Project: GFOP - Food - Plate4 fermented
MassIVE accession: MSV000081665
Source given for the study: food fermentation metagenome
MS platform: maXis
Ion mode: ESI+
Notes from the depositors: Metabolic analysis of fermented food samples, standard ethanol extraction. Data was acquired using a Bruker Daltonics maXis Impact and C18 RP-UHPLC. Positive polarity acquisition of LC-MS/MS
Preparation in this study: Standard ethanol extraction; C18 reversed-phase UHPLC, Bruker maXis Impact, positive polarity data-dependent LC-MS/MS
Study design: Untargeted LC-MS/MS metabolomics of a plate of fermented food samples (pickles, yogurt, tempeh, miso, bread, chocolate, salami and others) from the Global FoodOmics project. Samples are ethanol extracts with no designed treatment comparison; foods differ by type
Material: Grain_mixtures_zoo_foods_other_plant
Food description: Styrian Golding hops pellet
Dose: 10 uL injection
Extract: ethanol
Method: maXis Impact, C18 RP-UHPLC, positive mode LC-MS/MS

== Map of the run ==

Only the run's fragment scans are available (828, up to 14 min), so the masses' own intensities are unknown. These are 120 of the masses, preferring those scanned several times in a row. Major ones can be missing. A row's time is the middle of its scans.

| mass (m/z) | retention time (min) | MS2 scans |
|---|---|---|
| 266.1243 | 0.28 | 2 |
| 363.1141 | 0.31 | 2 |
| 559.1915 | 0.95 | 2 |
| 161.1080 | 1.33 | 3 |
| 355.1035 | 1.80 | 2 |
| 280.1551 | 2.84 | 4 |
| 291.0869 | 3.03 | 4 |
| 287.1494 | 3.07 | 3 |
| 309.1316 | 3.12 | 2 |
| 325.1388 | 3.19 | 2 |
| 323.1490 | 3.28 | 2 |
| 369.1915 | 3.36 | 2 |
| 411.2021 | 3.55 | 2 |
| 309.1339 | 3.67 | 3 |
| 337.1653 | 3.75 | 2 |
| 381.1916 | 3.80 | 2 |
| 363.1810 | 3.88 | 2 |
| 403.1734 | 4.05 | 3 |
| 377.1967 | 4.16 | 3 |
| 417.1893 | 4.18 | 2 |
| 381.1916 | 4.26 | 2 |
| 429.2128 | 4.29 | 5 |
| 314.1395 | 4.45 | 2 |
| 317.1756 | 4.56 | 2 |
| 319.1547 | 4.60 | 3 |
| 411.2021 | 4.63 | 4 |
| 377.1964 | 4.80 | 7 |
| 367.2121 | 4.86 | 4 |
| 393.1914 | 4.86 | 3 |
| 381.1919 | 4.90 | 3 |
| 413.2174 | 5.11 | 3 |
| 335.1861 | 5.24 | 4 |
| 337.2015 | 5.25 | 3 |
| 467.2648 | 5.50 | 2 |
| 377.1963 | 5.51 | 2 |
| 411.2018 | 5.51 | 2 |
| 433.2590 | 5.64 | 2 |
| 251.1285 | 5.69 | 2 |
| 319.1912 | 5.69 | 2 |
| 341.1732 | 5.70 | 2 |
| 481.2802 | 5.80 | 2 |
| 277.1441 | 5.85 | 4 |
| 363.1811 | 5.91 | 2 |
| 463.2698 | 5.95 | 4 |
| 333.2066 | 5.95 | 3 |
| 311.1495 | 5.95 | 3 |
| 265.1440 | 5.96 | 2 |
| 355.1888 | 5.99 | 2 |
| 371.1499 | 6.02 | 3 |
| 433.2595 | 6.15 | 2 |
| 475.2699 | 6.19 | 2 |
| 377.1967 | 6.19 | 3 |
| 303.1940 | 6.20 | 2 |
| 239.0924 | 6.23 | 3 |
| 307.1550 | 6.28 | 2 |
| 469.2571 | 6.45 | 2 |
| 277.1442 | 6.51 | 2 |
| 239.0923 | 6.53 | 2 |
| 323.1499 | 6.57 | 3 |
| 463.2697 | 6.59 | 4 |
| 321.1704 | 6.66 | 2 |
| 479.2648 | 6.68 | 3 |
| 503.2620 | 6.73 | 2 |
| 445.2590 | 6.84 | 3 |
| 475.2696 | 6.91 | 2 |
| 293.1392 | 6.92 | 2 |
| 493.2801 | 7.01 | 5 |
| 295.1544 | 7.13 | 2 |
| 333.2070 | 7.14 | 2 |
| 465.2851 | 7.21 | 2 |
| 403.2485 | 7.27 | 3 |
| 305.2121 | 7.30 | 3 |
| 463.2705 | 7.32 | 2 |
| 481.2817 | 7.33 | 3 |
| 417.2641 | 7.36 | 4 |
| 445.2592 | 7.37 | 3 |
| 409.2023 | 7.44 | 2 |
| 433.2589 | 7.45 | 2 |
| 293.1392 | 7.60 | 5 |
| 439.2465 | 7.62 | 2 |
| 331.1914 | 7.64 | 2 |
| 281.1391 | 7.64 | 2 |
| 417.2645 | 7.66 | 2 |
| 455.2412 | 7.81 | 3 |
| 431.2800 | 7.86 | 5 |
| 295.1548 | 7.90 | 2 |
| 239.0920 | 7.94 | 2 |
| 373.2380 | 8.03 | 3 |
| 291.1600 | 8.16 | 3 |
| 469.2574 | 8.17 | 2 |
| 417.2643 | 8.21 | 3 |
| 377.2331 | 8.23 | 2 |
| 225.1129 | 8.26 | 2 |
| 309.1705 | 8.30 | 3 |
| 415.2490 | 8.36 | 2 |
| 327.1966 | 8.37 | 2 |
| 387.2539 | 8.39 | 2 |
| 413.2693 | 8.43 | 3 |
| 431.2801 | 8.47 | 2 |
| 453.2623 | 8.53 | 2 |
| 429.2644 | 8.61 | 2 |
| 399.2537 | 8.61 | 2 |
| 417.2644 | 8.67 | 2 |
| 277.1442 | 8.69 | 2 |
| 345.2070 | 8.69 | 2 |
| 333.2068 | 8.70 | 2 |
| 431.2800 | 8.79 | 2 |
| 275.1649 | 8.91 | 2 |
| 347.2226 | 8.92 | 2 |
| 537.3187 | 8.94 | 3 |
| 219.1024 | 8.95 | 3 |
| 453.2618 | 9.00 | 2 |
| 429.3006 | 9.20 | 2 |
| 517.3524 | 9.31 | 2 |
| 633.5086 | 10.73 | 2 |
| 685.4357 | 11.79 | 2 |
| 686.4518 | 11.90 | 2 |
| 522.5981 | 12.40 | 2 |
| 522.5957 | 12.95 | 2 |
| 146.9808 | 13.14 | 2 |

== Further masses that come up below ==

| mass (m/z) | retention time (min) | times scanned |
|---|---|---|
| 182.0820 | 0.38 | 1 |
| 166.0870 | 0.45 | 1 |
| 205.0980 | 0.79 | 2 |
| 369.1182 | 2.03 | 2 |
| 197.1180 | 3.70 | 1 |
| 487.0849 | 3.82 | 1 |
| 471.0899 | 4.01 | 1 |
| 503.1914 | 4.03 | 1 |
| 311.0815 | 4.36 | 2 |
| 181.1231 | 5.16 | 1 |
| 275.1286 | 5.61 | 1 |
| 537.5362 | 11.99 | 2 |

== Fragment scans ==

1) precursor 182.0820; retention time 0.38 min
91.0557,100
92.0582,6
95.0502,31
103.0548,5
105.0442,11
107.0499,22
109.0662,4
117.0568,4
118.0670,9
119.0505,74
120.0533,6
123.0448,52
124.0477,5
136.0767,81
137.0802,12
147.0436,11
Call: [M+H]+, C9H11NO3, NC(Cc1ccc(O)cc1)C(=O)O, Tyrosine [level 2]. Compound class: Organic acids and derivatives / Carboxylic acids and derivatives.
Assigned peaks:
136.0767 C8H10NO+ tyrosine immonium
123.0448 C7H7O2+ (C2H5NO lost)
119.0505 C8H7O+ (CH5NO2 lost)
109.0662 C7H9O+ (*Cc1ccc(O)cc1)
107.0499 C7H7O+ hydroxybenzyl
103.0548 C8H7+ (CH5NO3 lost)
95.0502 C6H7O+ (*c1ccc(O)cc1)

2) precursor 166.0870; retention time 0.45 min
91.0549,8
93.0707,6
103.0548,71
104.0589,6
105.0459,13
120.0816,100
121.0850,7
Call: [M+H]+ of Phenylalanine (C9H11NO2); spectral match. NC(Cc1ccccc1)C(=O)O. Class: Carboxylic acids and derivatives.
Assigned peaks:
120.0816 C8H10N+ phenylalanine immonium
103.0548 C8H7+ (CH5NO2 lost)
93.0707 C7H9+ (*Cc1ccccc1)
91.0549 C7H7+ benzyl/tropylium

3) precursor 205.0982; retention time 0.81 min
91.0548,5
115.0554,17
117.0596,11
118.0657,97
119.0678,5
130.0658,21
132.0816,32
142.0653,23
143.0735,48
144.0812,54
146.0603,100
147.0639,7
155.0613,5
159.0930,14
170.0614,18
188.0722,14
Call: Level 2: Tryptophan | C11H12N2O2 | [M+H]+ | NC(Cc1c[nH]c2ccccc12)C(=O)O. Belongs to Organoheterocyclic compounds / Indoles and derivatives.
Assigned peaks:
188.0722 C11H10NO2+ (NH3 lost)
170.0614 C11H8NO+ (H2O + NH3 lost)
159.0930 C10H11N2+ tryptophan immonium
146.0603 C9H8NO+ (C2H5NO lost)
144.0812 C10H10N+ (CH3NO2 lost)
143.0735 C10H9N+•
142.0653 C10H8N+ (CH5NO2 lost)
132.0816 C9H10N+ (*Cc1c[nH]c2ccccc12)
130.0658 C9H8N+ indolylmethyl (quinolinium)
118.0657 C8H8N+ (*c1c[nH]c2ccccc12)
115.0554 C9H7+ (C2H6N2O2 lost)
91.0548 C7H7+

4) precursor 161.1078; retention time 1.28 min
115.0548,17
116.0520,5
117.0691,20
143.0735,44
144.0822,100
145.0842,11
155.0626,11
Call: Likely Tryptamine, NCCc1c[nH]c2ccccc12 (C10H12N2, [M+H]+). Estimated probability 0.83. Likely class: Indoles and derivatives.
Structure candidates for C10H12N2 [M+H]+, most likely first:
Tryptamine, NCCc1c[nH]c2ccccc12 0.83
other 0.17
Assigned peaks:
144.0822 C10H10N+ (NH3 lost)
143.0735 C10H9N+•
115.0548 C9H7+ (CH6N2 lost)

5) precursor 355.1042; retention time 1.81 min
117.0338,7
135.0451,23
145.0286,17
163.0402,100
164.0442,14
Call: [M+H]+, C16H18O9, O=C(C=Cc1ccc(O)c(O)c1)OC1CC(O)(C(=O)O)CC(O)C1O, Chlorogenic Acid [level 2] The isomer Cryptochlorogenic acid (O=C(C=Cc1ccc(O)c(O)c1)OC1C(O)CC(O)(C(=O)O)CC1O) fits about as well. Belongs to Organic oxygen compounds > Organooxygen compounds.
Assigned peaks:
163.0402 C9H7O3+
145.0286 C9H5O2+
135.0451 C8H7O2+
117.0338 C8H5O+

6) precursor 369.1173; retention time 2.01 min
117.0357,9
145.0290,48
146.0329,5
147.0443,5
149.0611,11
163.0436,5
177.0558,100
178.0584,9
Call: [M+H]+ of C17H20O9: 3-O-Feruloylquinic acid, COc1cc(C=CC(=O)OC2CC(O)(C(=O)O)CC(O)C2O)ccc1O, or an isomer much like it. Estimated probability 0.96. Likely class: Organooxygen compounds.
Structure candidates for C17H20O9 [M+H]+, most likely first:
3-O-Feruloylquinic acid, COc1cc(C=CC(=O)OC2CC(O)(C(=O)O)CC(O)C2O)ccc1O 0.46
COc1ccc(C=CC(=O)OC2CC(O)(C(=O)O)CC(O)C2O)cc1O 0.08
4-Feruloylquinic acid, COc1cc(C=CC(=O)OC2C(O)CC(O)(C(=O)O)CC2O)ccc1O 0.04
other 0.42
Assigned peaks:
177.0558 C10H9O3+
149.0611 C9H9O2+
147.0443 C9H7O2+
145.0290 C9H5O2+

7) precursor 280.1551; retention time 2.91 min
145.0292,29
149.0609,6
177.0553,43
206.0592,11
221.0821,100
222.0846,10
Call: Likely Feruloylcholine, COc1cc(C=CC(=O)OCC[N+](C)(C)C)ccc1O (C15H22NO4, [M]+). Estimated probability 0.77. Likely class: Cinnamic acids and derivatives.
Structure candidates for C15H22NO4 [M]+, most likely first:
Feruloylcholine, COc1cc(C=CC(=O)OCC[N+](C)(C)C)ccc1O 0.77
COc1ccc(C=CC(=O)OCC[N+](C)(C)C)cc1O 0.05
other 0.18
Assigned peaks:
221.0821 C12H13O4+ (*CCOC(=O)C=Cc1ccc(O)c(OC)c1)
206.0592 C11H10O4+•
177.0553 C10H9O3+ feruloyl acylium
149.0609 C9H9O2+ (*C=Cc1ccc(O)c(OC)c1)
145.0292 C9H5O2+

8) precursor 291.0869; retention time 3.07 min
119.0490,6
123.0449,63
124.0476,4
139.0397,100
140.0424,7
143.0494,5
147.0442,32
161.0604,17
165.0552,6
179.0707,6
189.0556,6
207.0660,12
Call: Neutral formula C15H14O6 ([M+H]+); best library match epicatechin, SMILES Oc1cc(O)c2c(c1)OC(c1ccc(O)c(O)c1)C(O)C2. The isomer 3`,4,4`,5,7-Pentahydroxyflavan (Oc1cc(O)c2c(c1)OC(c1ccc(O)c(O)c1)CC2O) fits about as well. Belongs to Phenylpropanoids and polyketides / Flavonoids.
Assigned peaks:
207.0660 C11H11O4+ (C4H4O2 lost)
189.0556 C11H9O3+
179.0707 C10H11O3+
165.0552 C9H9O3+
161.0604 C10H9O2+
147.0442 C9H7O2+
143.0494 C10H7O+
139.0397 C7H7O3+
123.0449 C7H7O2+
119.0490 C8H7O+

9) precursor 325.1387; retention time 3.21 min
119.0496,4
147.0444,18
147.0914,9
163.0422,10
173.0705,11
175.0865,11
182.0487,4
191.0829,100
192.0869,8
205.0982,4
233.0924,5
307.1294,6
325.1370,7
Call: Likely Quinoxalinedione + 2Methyl +, Cc1cc2[nH]c(=O)c(=O)n(CC(O)C(O)C(O)CO)c2cc1C (C15H20N2O6, [M+H]+). Estimated probability 0.76. Likely class: Diazanaphthalenes.
Structure candidates for C15H20N2O6 [M+H]+, most likely first:
Quinoxalinedione + 2Methyl +, Cc1cc2[nH]c(=O)c(=O)n(CC(O)C(O)C(O)CO)c2cc1C 0.76
Cc1cc2[nH]c(=O)c(=O)[nH]c2c(CC(O)C(O)C(O)CO)c1C 0.05
other 0.19
Assigned peaks:
307.1294 C15H19N2O5+ (H2O lost)
233.0924 C12H13N2O3+ (*C(O)Cn1c(=O)c(=O)[nH]c2cc(C)c(C)cc21)
205.0982 C11H13N2O2+ (*Cn1c(=O)c(=O)[nH]c2cc(C)c(C)cc21)
191.0829 C10H11N2O2+ (*n1c(=O)c(=O)[nH]c2cc(C)c(C)cc21)
175.0865 C10H11N2O+
147.0914 C9H11N2+
147.0444 C9H7O2+
119.0496 C8H7O+

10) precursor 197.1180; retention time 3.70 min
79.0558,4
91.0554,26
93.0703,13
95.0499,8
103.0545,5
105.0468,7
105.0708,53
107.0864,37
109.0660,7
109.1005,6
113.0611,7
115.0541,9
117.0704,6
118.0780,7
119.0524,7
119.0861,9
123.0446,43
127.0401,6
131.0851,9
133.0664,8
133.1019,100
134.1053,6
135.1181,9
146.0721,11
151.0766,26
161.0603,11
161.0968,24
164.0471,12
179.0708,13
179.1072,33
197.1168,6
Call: C11H16O3, [M+H]+: Loliolide or an isomer (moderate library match). O=C1C=C2C(C)(C)CC(O)CC2(C)O1. Belongs to Benzofurans.
Assigned peaks:
197.1168 precursor
179.1072 C11H15O2+ (H2O lost)
161.0968 C11H13O+ (2 H2O lost)
135.1181 C10H15+ (CH2O3 lost)
133.1019 C10H13+ (CH2O2 + H2O lost)
133.0664 C9H9O+
123.0446 C7H7O2+ (C4H10O lost)
119.0861 C9H11+ (C2H6O3 lost)
117.0704 C9H9+
115.0541 C9H7+
109.0660 C7H9O+ (C4H8O2 lost)
107.0864 C8H11+ (C3H6O3 lost)
105.0708 C8H9+ (C3H8O3 lost)
103.0545 C8H7+
95.0499 C6H7O+
93.0703 C7H9+
91.0554 C7H7+

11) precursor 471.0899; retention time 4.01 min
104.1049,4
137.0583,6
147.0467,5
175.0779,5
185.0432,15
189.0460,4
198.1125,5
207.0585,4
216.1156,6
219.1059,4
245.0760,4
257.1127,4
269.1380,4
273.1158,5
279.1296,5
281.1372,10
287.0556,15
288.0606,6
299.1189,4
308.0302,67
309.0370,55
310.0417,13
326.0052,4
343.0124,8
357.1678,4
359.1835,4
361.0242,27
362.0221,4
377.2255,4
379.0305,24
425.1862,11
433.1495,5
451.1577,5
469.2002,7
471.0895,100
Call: Likely Kaempferol-3-O-glucoside, O=c1c(OC2OC(CO)C(O)C(O)C2O)c(-c2ccc(O)cc2)oc2cc(O)cc(O)c12 or a close isomer (C21H20O11, [M+Na]+). Estimated probability 0.74. Likely class: Flavonoids.
Structure candidates for C21H20O11 [M+Na]+, most likely first:
Kaempferol-3-O-glucoside, O=c1c(OC2OC(CO)C(O)C(O)C2O)c(-c2ccc(O)cc2)oc2cc(O)cc(O)c12 0.38
O=c1cc2oc(-c3ccc(O)c(O)c3)c(OC3OC(CO)C(O)C(O)C3O)cc-2c(O)c1 0.09
O=c1c(OCC2OC(O)C(O)C(O)C2O)c(-c2ccc(O)cc2)oc2cc(O)cc(O)c12 0.05
other 0.48
Assigned peaks:
471.0895 precursor
309.0370 C15H10NaO6+
308.0302 C15H9NaO6+•
287.0556 C15H11O6+
185.0432 C6H10NaO5+
137.0583 C6H10NaO2+

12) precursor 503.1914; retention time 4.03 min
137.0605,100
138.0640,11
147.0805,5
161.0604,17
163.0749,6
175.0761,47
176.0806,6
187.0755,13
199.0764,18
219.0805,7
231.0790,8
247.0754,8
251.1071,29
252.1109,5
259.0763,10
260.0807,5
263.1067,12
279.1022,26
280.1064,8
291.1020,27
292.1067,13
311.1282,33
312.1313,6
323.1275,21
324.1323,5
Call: [M+H-H2O]+, C26H32O11, COc1cc(C2Oc3c(OC)cc(C=CCO)cc3C2CO)ccc1OC1OC(CO)C(O)C(O)C1O, Dehydrodiconiferyl alcohol 4-O-beta-D-glucopyranoside [level 2] A positional isomer or stereoisomer could give the same spectrum. Compound class: Phenylpropanoids and polyketides > 2-arylbenzofuran flavonoids.
Assigned peaks:
311.1282 C19H19O4+
291.1020 C19H15O3+
279.1022 C18H15O3+
263.1067 C18H15O2+
259.0763 C18H11O2+
251.1071 C17H15O2+
247.0754 C17H11O2+
219.0805 C16H11O+
199.0764 C13H11O2+
187.0755 C12H11O2+
175.0761 C11H11O2+
161.0604 C10H9O2+
147.0805 C10H11O+
137.0605 C8H9O2+

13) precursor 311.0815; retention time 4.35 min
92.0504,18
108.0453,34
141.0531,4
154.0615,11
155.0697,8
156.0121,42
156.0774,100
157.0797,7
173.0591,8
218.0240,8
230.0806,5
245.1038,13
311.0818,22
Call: Likely Sulfadimethoxine, COc1cc(NS(=O)(=O)c2ccc(N)cc2)nc(OC)n1 (C12H14N4O4S, [M+H]+). Estimated probability 0.79. Likely class: Benzene and substituted derivatives.
Structure candidates for C12H14N4O4S [M+H]+, most likely first:
Sulfadimethoxine, COc1cc(NS(=O)(=O)c2ccc(N)cc2)nc(OC)n1 0.79
sulphamoprine, COc1cc(OC)nc(NS(=O)(=O)c2ccc(N)cc2)n1 0.09
Sulfadoxine, COc1ncnc(NS(=O)(=O)c2ccc(N)cc2)c1OC 0.05
other 0.07
Assigned peaks:
311.0818 precursor
245.1038 C12H13N4O2+ (H2O2S lost)
218.0240 C6H8N3O4S+ (*S(=O)(=O)Nc1cc(OC)nc(OC)n1)
156.0774 C6H10N3O2+ (*Nc1cc(OC)nc(OC)n1)
156.0121 C6H6NO2S+ (*S(=O)(=O)c1ccc(N)cc1)
154.0615 C6H8N3O2+ (*Nc1cc(OC)nc(OC)n1)
108.0453 C6H6NO+
92.0504 C6H6N+ (*c1ccc(N)cc1)

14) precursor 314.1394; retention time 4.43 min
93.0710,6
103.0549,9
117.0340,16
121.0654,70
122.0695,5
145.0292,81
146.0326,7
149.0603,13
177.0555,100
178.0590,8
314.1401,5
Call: Neutral formula C18H19NO4 ([M+H]+); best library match feruloyltyramine, SMILES C(CNC(=O)C=Cc1ccc(O)c(OC)c1)c1ccc(O)cc1. Compound class: Phenols.
Assigned peaks:
314.1401 precursor
177.0555 C10H9O3+ feruloyl acylium
149.0603 C9H9O2+ (*C=Cc1ccc(O)c(OC)c1)
145.0292 C9H5O2+
121.0654 C8H9O+ (*CCc1ccc(O)cc1)
117.0340 C8H5O+
103.0549 C8H7+
93.0710 C7H9+

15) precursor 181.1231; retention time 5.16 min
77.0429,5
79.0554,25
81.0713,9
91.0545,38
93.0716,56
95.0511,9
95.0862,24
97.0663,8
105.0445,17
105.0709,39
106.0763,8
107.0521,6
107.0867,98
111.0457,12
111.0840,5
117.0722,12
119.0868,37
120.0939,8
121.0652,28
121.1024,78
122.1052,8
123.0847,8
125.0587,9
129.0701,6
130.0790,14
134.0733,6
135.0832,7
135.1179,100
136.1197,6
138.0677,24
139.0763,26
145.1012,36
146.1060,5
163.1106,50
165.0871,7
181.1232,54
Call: Likely Dihydroactinidiolide, CC1(C)CCCC2(C)OC(=O)C=C12 (C11H16O2, [M+H]+). Estimated probability 0.80. Likely class: Benzofurans.
Structure candidates for C11H16O2 [M+H]+, most likely first:
Dihydroactinidiolide, CC1(C)CCCC2(C)OC(=O)C=C12 0.80
other 0.20
Assigned peaks:
181.1232 precursor
145.1012 C11H13+ (2 H2O lost)
139.0763 C8H11O2+ (C3H6 lost)
138.0677 C8H10O2+•
135.1179 C10H15+ (CH2O2 lost)
130.0790 C10H10+•
129.0701 C10H9+
121.1024 C9H13+ (C2H4O2 lost)
121.0652 C8H9O+ (C3H8O lost)
119.0868 C9H11+ (C2H6O2 lost)
107.0867 C8H11+ (C3H6O2 lost)
105.0709 C8H9+ (C3H8O2 lost)
95.0862 C7H11+ (C4H6O2 lost)
91.0545 C7H7+ (C4H10O2 lost)
81.0713 C6H9+
79.0554 C6H7+

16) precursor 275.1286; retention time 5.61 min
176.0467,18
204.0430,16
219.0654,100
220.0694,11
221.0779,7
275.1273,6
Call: [M+H]+ of C16H18O4; a weak lead is O-Methylcedrelopsin, COc1cc2ccc(=O)oc2c(CC=C(C)C)c1OC or something close to it. Estimated probability 0.70.
Assigned peaks:
275.1273 precursor
219.0654 C12H11O4+ (C4H8 lost)
204.0430 C11H8O4+•
176.0467 C10H8O3+•

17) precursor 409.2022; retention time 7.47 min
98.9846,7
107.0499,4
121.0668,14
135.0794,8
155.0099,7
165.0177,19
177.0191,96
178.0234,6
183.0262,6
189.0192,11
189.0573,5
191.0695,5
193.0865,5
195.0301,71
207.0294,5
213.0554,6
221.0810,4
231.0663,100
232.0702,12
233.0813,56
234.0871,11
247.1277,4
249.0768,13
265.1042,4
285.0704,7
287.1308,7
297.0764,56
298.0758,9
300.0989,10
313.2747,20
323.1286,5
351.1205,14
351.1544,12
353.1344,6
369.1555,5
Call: Likely 6,8-Diprenylnaringenin, CC(C)=CCc1c(O)c(CC=C(C)C)c2c(c1O)C(=O)CC(c1ccc(O)cc1)O2 or a close isomer (C25H28O5, [M+H]+). Estimated probability 0.90. Likely class: Flavonoids.
Structure candidates for C25H28O5 [M+H]+, most likely first:
6,8-Diprenylnaringenin, CC(C)=CCc1c(O)c(CC=C(C)C)c2c(c1O)C(=O)CC(c1ccc(O)cc1)O2 0.34
CC(C)=CCc1c(O)c(CC=C(C)C)c2c(c1O)C(=O)C(c1ccc(O)cc1)CO2 0.04
CC(C)=CCc1c(O)c(CC=C(C)C)c2c(c1O)C(=O)CC(c1ccccc1O)O2 (in silico) 0.04
other 0.58
Assigned peaks:
323.1286 C20H19O4+ (C5H10O lost)
297.0764 C17H13O5+
249.0768 C13H13O5+
233.0813 C13H13O4+
231.0663 C13H11O4+
221.0810 C12H13O4+
213.0554 C13H9O3+
207.0294 C10H7O5+
195.0301 C9H7O5+
193.0865 C11H13O3+
177.0191 C9H5O4+
107.0499 C7H7O+

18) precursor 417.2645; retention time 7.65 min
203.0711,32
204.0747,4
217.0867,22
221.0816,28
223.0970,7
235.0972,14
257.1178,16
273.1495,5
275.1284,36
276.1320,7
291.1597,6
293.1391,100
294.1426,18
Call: [M+H]+ of C25H36O5; a weak lead is Colupox a, CC(C)=CCC1(CC=C(C)C)C(=O)C(C(=O)C(C)C)=C2OC(C(C)(C)O)CC2=C1O or something close to it. Estimated probability 0.51.
Structure candidates for C25H36O5 [M+H]+, most likely first:
Colupox a, CC(C)=CCC1(CC=C(C)C)C(=O)C(C(=O)C(C)C)=C2OC(C(C)(C)O)CC2=C1O 0.33
CC(C)=CCC1=C2OC(C(C)(C)O)CC2(CC=C(C)C)C(=O)C(C(=O)C(C)C)=C1O 0.07
Colupox b, CC(C)=CCC12CC(C(C)C)OC1=C(CC1OC1(C)C)C(O)=C(C(=O)C(C)C)C2=O 0.03
other 0.57
Assigned peaks:
293.1391 C16H21O5+
291.1597 C17H23O4+
275.1284 C16H19O4+
273.1495 C17H21O3+
257.1178 C16H17O3+
235.0972 C13H15O4+
223.0970 C12H15O4+
221.0816 C12H13O4+
217.0867 C13H13O3+
203.0711 C12H11O3+

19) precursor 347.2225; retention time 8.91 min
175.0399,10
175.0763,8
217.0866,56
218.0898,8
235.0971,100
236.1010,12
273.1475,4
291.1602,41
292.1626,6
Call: [M+H]+ of C21H30O4; a weak lead is Deoxyhumulone, CC(C)=CCc1c(O)c(CC=C(C)C)c(O)c(C(=O)CC(C)C)c1O or something close to it. Estimated probability 0.51.
Structure candidates for C21H30O4 [M+H]+, most likely first:
Deoxyhumulone, CC(C)=CCc1c(O)c(CC=C(C)C)c(O)c(C(=O)CC(C)C)c1O 0.26
deoxyadlupulone, CCC(C)C(=O)c1c(O)c(CC=C(C)C)c(O)c(CC=C(C)C)c1O 0.13
other 0.61
Assigned peaks:
291.1602 C17H23O4+ (C4H8 lost)
235.0971 C13H15O4+
217.0866 C13H13O3+
175.0763 C11H11O2+
175.0399 C10H7O3+

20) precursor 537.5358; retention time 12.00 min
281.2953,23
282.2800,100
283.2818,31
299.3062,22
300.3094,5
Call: [M+H]+ of C34H68N2O2; a weak lead is N-[2-(hexadecanoylamino)ethyl]hexadecanamide, CCCCCCCCCCCCCCCC(=O)NCCNC(=O)CCCCCCCCCCCCCCC or something close to it. Estimated probability 0.68. Likely class: Fatty Acyls.
Assigned peaks:
299.3062 C18H39N2O+
282.2800 C18H36NO+
281.2953 C18H37N2+

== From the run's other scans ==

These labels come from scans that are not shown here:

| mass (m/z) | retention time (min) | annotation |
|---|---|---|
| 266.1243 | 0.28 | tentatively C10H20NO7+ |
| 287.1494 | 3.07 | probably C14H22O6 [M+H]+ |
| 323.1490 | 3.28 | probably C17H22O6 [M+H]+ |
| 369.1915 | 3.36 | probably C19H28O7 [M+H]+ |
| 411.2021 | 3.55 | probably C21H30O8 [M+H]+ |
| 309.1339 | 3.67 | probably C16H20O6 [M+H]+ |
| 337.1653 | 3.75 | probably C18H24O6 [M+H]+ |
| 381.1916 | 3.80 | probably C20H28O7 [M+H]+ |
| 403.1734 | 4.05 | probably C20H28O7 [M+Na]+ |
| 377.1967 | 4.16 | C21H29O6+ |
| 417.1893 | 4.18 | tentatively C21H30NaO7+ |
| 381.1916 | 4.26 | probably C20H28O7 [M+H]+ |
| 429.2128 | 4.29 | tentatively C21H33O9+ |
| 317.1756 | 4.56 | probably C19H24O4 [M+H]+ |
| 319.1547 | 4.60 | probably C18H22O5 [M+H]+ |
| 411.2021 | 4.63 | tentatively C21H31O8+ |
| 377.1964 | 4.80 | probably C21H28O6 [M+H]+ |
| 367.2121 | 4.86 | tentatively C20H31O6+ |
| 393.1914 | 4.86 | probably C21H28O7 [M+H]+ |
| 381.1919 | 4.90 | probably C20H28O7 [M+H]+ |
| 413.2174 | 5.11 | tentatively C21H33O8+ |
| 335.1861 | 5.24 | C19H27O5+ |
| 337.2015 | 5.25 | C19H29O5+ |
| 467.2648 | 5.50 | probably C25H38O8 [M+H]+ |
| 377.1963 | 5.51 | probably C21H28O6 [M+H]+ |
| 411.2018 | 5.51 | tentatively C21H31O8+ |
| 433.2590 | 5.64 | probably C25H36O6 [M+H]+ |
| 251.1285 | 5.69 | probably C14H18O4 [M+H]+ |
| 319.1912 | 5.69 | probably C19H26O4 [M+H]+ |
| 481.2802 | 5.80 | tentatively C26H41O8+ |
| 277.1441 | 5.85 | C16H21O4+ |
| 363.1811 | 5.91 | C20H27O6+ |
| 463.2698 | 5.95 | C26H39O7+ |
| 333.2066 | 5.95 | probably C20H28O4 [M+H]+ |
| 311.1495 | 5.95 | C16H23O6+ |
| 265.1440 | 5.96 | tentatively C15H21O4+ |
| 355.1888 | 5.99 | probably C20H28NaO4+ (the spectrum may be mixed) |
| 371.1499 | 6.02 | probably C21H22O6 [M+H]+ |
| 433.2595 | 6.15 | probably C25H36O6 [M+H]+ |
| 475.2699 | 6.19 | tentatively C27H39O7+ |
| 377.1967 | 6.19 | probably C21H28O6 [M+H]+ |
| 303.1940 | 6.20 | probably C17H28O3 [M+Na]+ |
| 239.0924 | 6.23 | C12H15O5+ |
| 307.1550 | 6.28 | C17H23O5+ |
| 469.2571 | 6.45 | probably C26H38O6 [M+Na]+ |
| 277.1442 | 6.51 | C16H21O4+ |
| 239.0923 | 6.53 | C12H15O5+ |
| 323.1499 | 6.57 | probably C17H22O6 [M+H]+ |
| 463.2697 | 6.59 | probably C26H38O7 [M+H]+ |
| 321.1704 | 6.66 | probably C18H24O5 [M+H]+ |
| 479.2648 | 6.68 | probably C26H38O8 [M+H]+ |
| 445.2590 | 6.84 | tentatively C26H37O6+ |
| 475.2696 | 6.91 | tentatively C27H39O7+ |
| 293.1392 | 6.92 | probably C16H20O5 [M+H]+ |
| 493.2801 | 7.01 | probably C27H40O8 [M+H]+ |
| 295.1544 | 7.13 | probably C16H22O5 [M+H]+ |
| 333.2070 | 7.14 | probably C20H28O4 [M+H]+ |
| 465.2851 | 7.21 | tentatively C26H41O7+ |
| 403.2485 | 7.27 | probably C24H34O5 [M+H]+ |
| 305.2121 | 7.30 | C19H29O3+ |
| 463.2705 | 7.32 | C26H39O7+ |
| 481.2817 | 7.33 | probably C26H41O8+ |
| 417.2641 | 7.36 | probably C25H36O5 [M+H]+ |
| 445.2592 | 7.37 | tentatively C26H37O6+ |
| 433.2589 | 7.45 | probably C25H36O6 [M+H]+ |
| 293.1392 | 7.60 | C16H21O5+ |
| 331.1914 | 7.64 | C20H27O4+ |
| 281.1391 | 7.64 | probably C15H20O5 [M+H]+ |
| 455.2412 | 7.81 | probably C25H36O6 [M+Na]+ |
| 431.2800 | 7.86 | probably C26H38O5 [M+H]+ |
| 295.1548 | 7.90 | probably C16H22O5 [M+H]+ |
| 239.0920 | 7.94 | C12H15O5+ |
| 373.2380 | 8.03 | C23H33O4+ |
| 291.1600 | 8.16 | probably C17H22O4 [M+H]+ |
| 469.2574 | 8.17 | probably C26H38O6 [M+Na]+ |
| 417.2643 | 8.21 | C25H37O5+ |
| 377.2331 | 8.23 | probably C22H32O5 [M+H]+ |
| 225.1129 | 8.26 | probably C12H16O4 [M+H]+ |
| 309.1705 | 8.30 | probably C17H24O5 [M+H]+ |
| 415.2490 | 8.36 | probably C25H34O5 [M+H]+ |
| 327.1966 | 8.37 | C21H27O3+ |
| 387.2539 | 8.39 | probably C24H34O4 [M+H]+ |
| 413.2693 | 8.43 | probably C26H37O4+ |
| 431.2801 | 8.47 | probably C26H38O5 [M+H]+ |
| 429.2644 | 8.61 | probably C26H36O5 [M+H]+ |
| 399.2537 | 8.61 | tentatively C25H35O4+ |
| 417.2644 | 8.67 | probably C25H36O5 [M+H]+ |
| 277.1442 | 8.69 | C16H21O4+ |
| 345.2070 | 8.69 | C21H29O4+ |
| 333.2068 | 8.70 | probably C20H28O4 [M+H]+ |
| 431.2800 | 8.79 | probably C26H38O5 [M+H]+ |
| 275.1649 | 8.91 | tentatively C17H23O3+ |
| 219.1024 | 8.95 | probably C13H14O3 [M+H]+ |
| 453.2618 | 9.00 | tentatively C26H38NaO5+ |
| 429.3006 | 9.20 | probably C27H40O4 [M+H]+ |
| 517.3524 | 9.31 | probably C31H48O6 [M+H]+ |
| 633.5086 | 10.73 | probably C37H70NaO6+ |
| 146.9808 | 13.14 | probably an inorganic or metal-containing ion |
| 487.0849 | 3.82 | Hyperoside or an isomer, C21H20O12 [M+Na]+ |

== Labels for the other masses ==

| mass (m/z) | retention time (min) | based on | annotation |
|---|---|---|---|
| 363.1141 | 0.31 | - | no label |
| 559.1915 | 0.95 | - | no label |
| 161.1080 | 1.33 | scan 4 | likely Tryptamine, C10H12N2 [M+H]+ |
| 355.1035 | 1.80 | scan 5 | putatively Chlorogenic Acid or an isomer, C16H18O9 [M+H]+ |
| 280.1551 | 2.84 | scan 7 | likely Feruloylcholine, C15H22NO4 [M]+ |
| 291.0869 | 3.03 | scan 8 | putatively epicatechin or an isomer, C15H14O6 [M+H]+ |
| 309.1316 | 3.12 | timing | probably [M+Na]+ of the molecule that gives 287.1494 (C14H22O6) |
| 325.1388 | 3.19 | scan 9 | likely Quinoxalinedione + 2Methyl +, C15H20N2O6 [M+H]+ |
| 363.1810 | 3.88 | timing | probably [M+H-H2O]+ of the molecule that gives 381.1916 (C20H28O7) |
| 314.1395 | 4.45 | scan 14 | putatively feruloyltyramine, C18H19NO4 [M+H]+ |
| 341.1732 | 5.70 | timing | probably [M+Na]+ of the molecule that gives 319.1912 (C19H26O4) |
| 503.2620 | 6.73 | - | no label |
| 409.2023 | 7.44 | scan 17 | likely 6,8-Diprenylnaringenin or an isomer, C25H28O5 [M+H]+ |
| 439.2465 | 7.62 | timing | probably [M+Na]+ of the molecule that gives 417.2645 (tentatively Colupox a or an isomer) |
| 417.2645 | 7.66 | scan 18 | tentatively Colupox a or an isomer, C25H36O5 [M+H]+ |
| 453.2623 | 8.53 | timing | probably [M+Na]+ of the molecule that gives 431.2801 (C26H38O5) |
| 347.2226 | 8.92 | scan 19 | tentatively Deoxyhumulone or an isomer, C21H30O4 [M+H]+ |
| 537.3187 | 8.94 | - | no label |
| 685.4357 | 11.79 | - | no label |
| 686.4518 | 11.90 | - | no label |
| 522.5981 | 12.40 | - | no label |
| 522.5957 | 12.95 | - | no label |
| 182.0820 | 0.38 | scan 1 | putatively Tyrosine, C9H11NO3 [M+H]+ |
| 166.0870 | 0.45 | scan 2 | putatively Phenylalanine, C9H11NO2 [M+H]+ |
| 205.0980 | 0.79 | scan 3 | putatively Tryptophan, C11H12N2O2 [M+H]+ |
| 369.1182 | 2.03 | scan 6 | 3-O-Feruloylquinic acid or an isomer, C17H20O9 [M+H]+ |
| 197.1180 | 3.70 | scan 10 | tentatively Loliolide or an isomer, C11H16O3 [M+H]+ |
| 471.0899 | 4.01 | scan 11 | likely Kaempferol-3-O-glucoside or an isomer, C21H20O11 [M+Na]+ |
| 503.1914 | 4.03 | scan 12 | putatively Dehydrodiconiferyl alcohol 4-O-beta-D-glucopyranoside or an isomer, C26H32O11 [M+H-H2O]+ |
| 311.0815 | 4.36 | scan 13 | likely Sulfadimethoxine, C12H14N4O4S [M+H]+, often an added standard |
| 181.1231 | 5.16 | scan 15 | likely Dihydroactinidiolide, C11H16O2 [M+H]+ |
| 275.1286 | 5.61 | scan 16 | tentatively O-Methylcedrelopsin or an isomer, C16H18O4 [M+H]+ |
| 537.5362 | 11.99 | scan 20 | tentatively N-[2-(hexadecanoylamino)ethyl]hexadecanamide or an isomer, C34H68N2O2 [M+H]+, usually a lab contaminant |

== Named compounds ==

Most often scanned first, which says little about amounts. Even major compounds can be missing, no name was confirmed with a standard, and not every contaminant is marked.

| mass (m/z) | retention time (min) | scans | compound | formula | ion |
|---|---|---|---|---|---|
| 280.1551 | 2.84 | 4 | likely Feruloylcholine | C15H22NO4 | [M]+ |
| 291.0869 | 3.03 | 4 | putatively epicatechin or an isomer | C15H14O6 | [M+H]+ |
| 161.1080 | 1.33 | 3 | likely Tryptamine | C10H12N2 | [M+H]+ |
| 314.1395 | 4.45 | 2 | putatively feruloyltyramine | C18H19NO4 | [M+H]+ |
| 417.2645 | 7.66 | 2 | tentatively Colupox a or an isomer | C25H36O5 | [M+H]+ |
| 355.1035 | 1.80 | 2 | putatively Chlorogenic Acid or an isomer | C16H18O9 | [M+H]+ |
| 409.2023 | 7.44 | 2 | likely 6,8-Diprenylnaringenin or an isomer | C25H28O5 | [M+H]+ |
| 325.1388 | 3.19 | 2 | likely Quinoxalinedione + 2Methyl + | C15H20N2O6 | [M+H]+ |
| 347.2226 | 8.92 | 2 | tentatively Deoxyhumulone or an isomer | C21H30O4 | [M+H]+ |
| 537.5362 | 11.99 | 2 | tentatively N-[2-(hexadecanoylamino)ethyl]hexadecanamide or an isomer, usually a lab contaminant | C34H68N2O2 | [M+H]+ |
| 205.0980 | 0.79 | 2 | putatively Tryptophan | C11H12N2O2 | [M+H]+ |
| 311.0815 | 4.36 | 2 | likely Sulfadimethoxine, often an added standard | C12H14N4O4S | [M+H]+ |
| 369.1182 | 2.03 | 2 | 3-O-Feruloylquinic acid or an isomer | C17H20O9 | [M+H]+ |
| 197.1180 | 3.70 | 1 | tentatively Loliolide or an isomer | C11H16O3 | [M+H]+ |
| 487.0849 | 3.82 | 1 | Hyperoside or an isomer | C21H20O12 | [M+Na]+ |
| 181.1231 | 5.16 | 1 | likely Dihydroactinidiolide | C11H16O2 | [M+H]+ |
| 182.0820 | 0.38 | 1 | putatively Tyrosine | C9H11NO3 | [M+H]+ |
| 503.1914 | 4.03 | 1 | putatively Dehydrodiconiferyl alcohol 4-O-beta-D-glucopyranoside or an isomer | C26H32O11 | [M+H-H2O]+ |
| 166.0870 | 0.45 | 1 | putatively Phenylalanine | C9H11NO2 | [M+H]+ |
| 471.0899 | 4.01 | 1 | likely Kaempferol-3-O-glucoside or an isomer | C21H20O11 | [M+Na]+ |
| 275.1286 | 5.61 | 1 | tentatively O-Methylcedrelopsin or an isomer | C16H18O4 | [M+H]+ |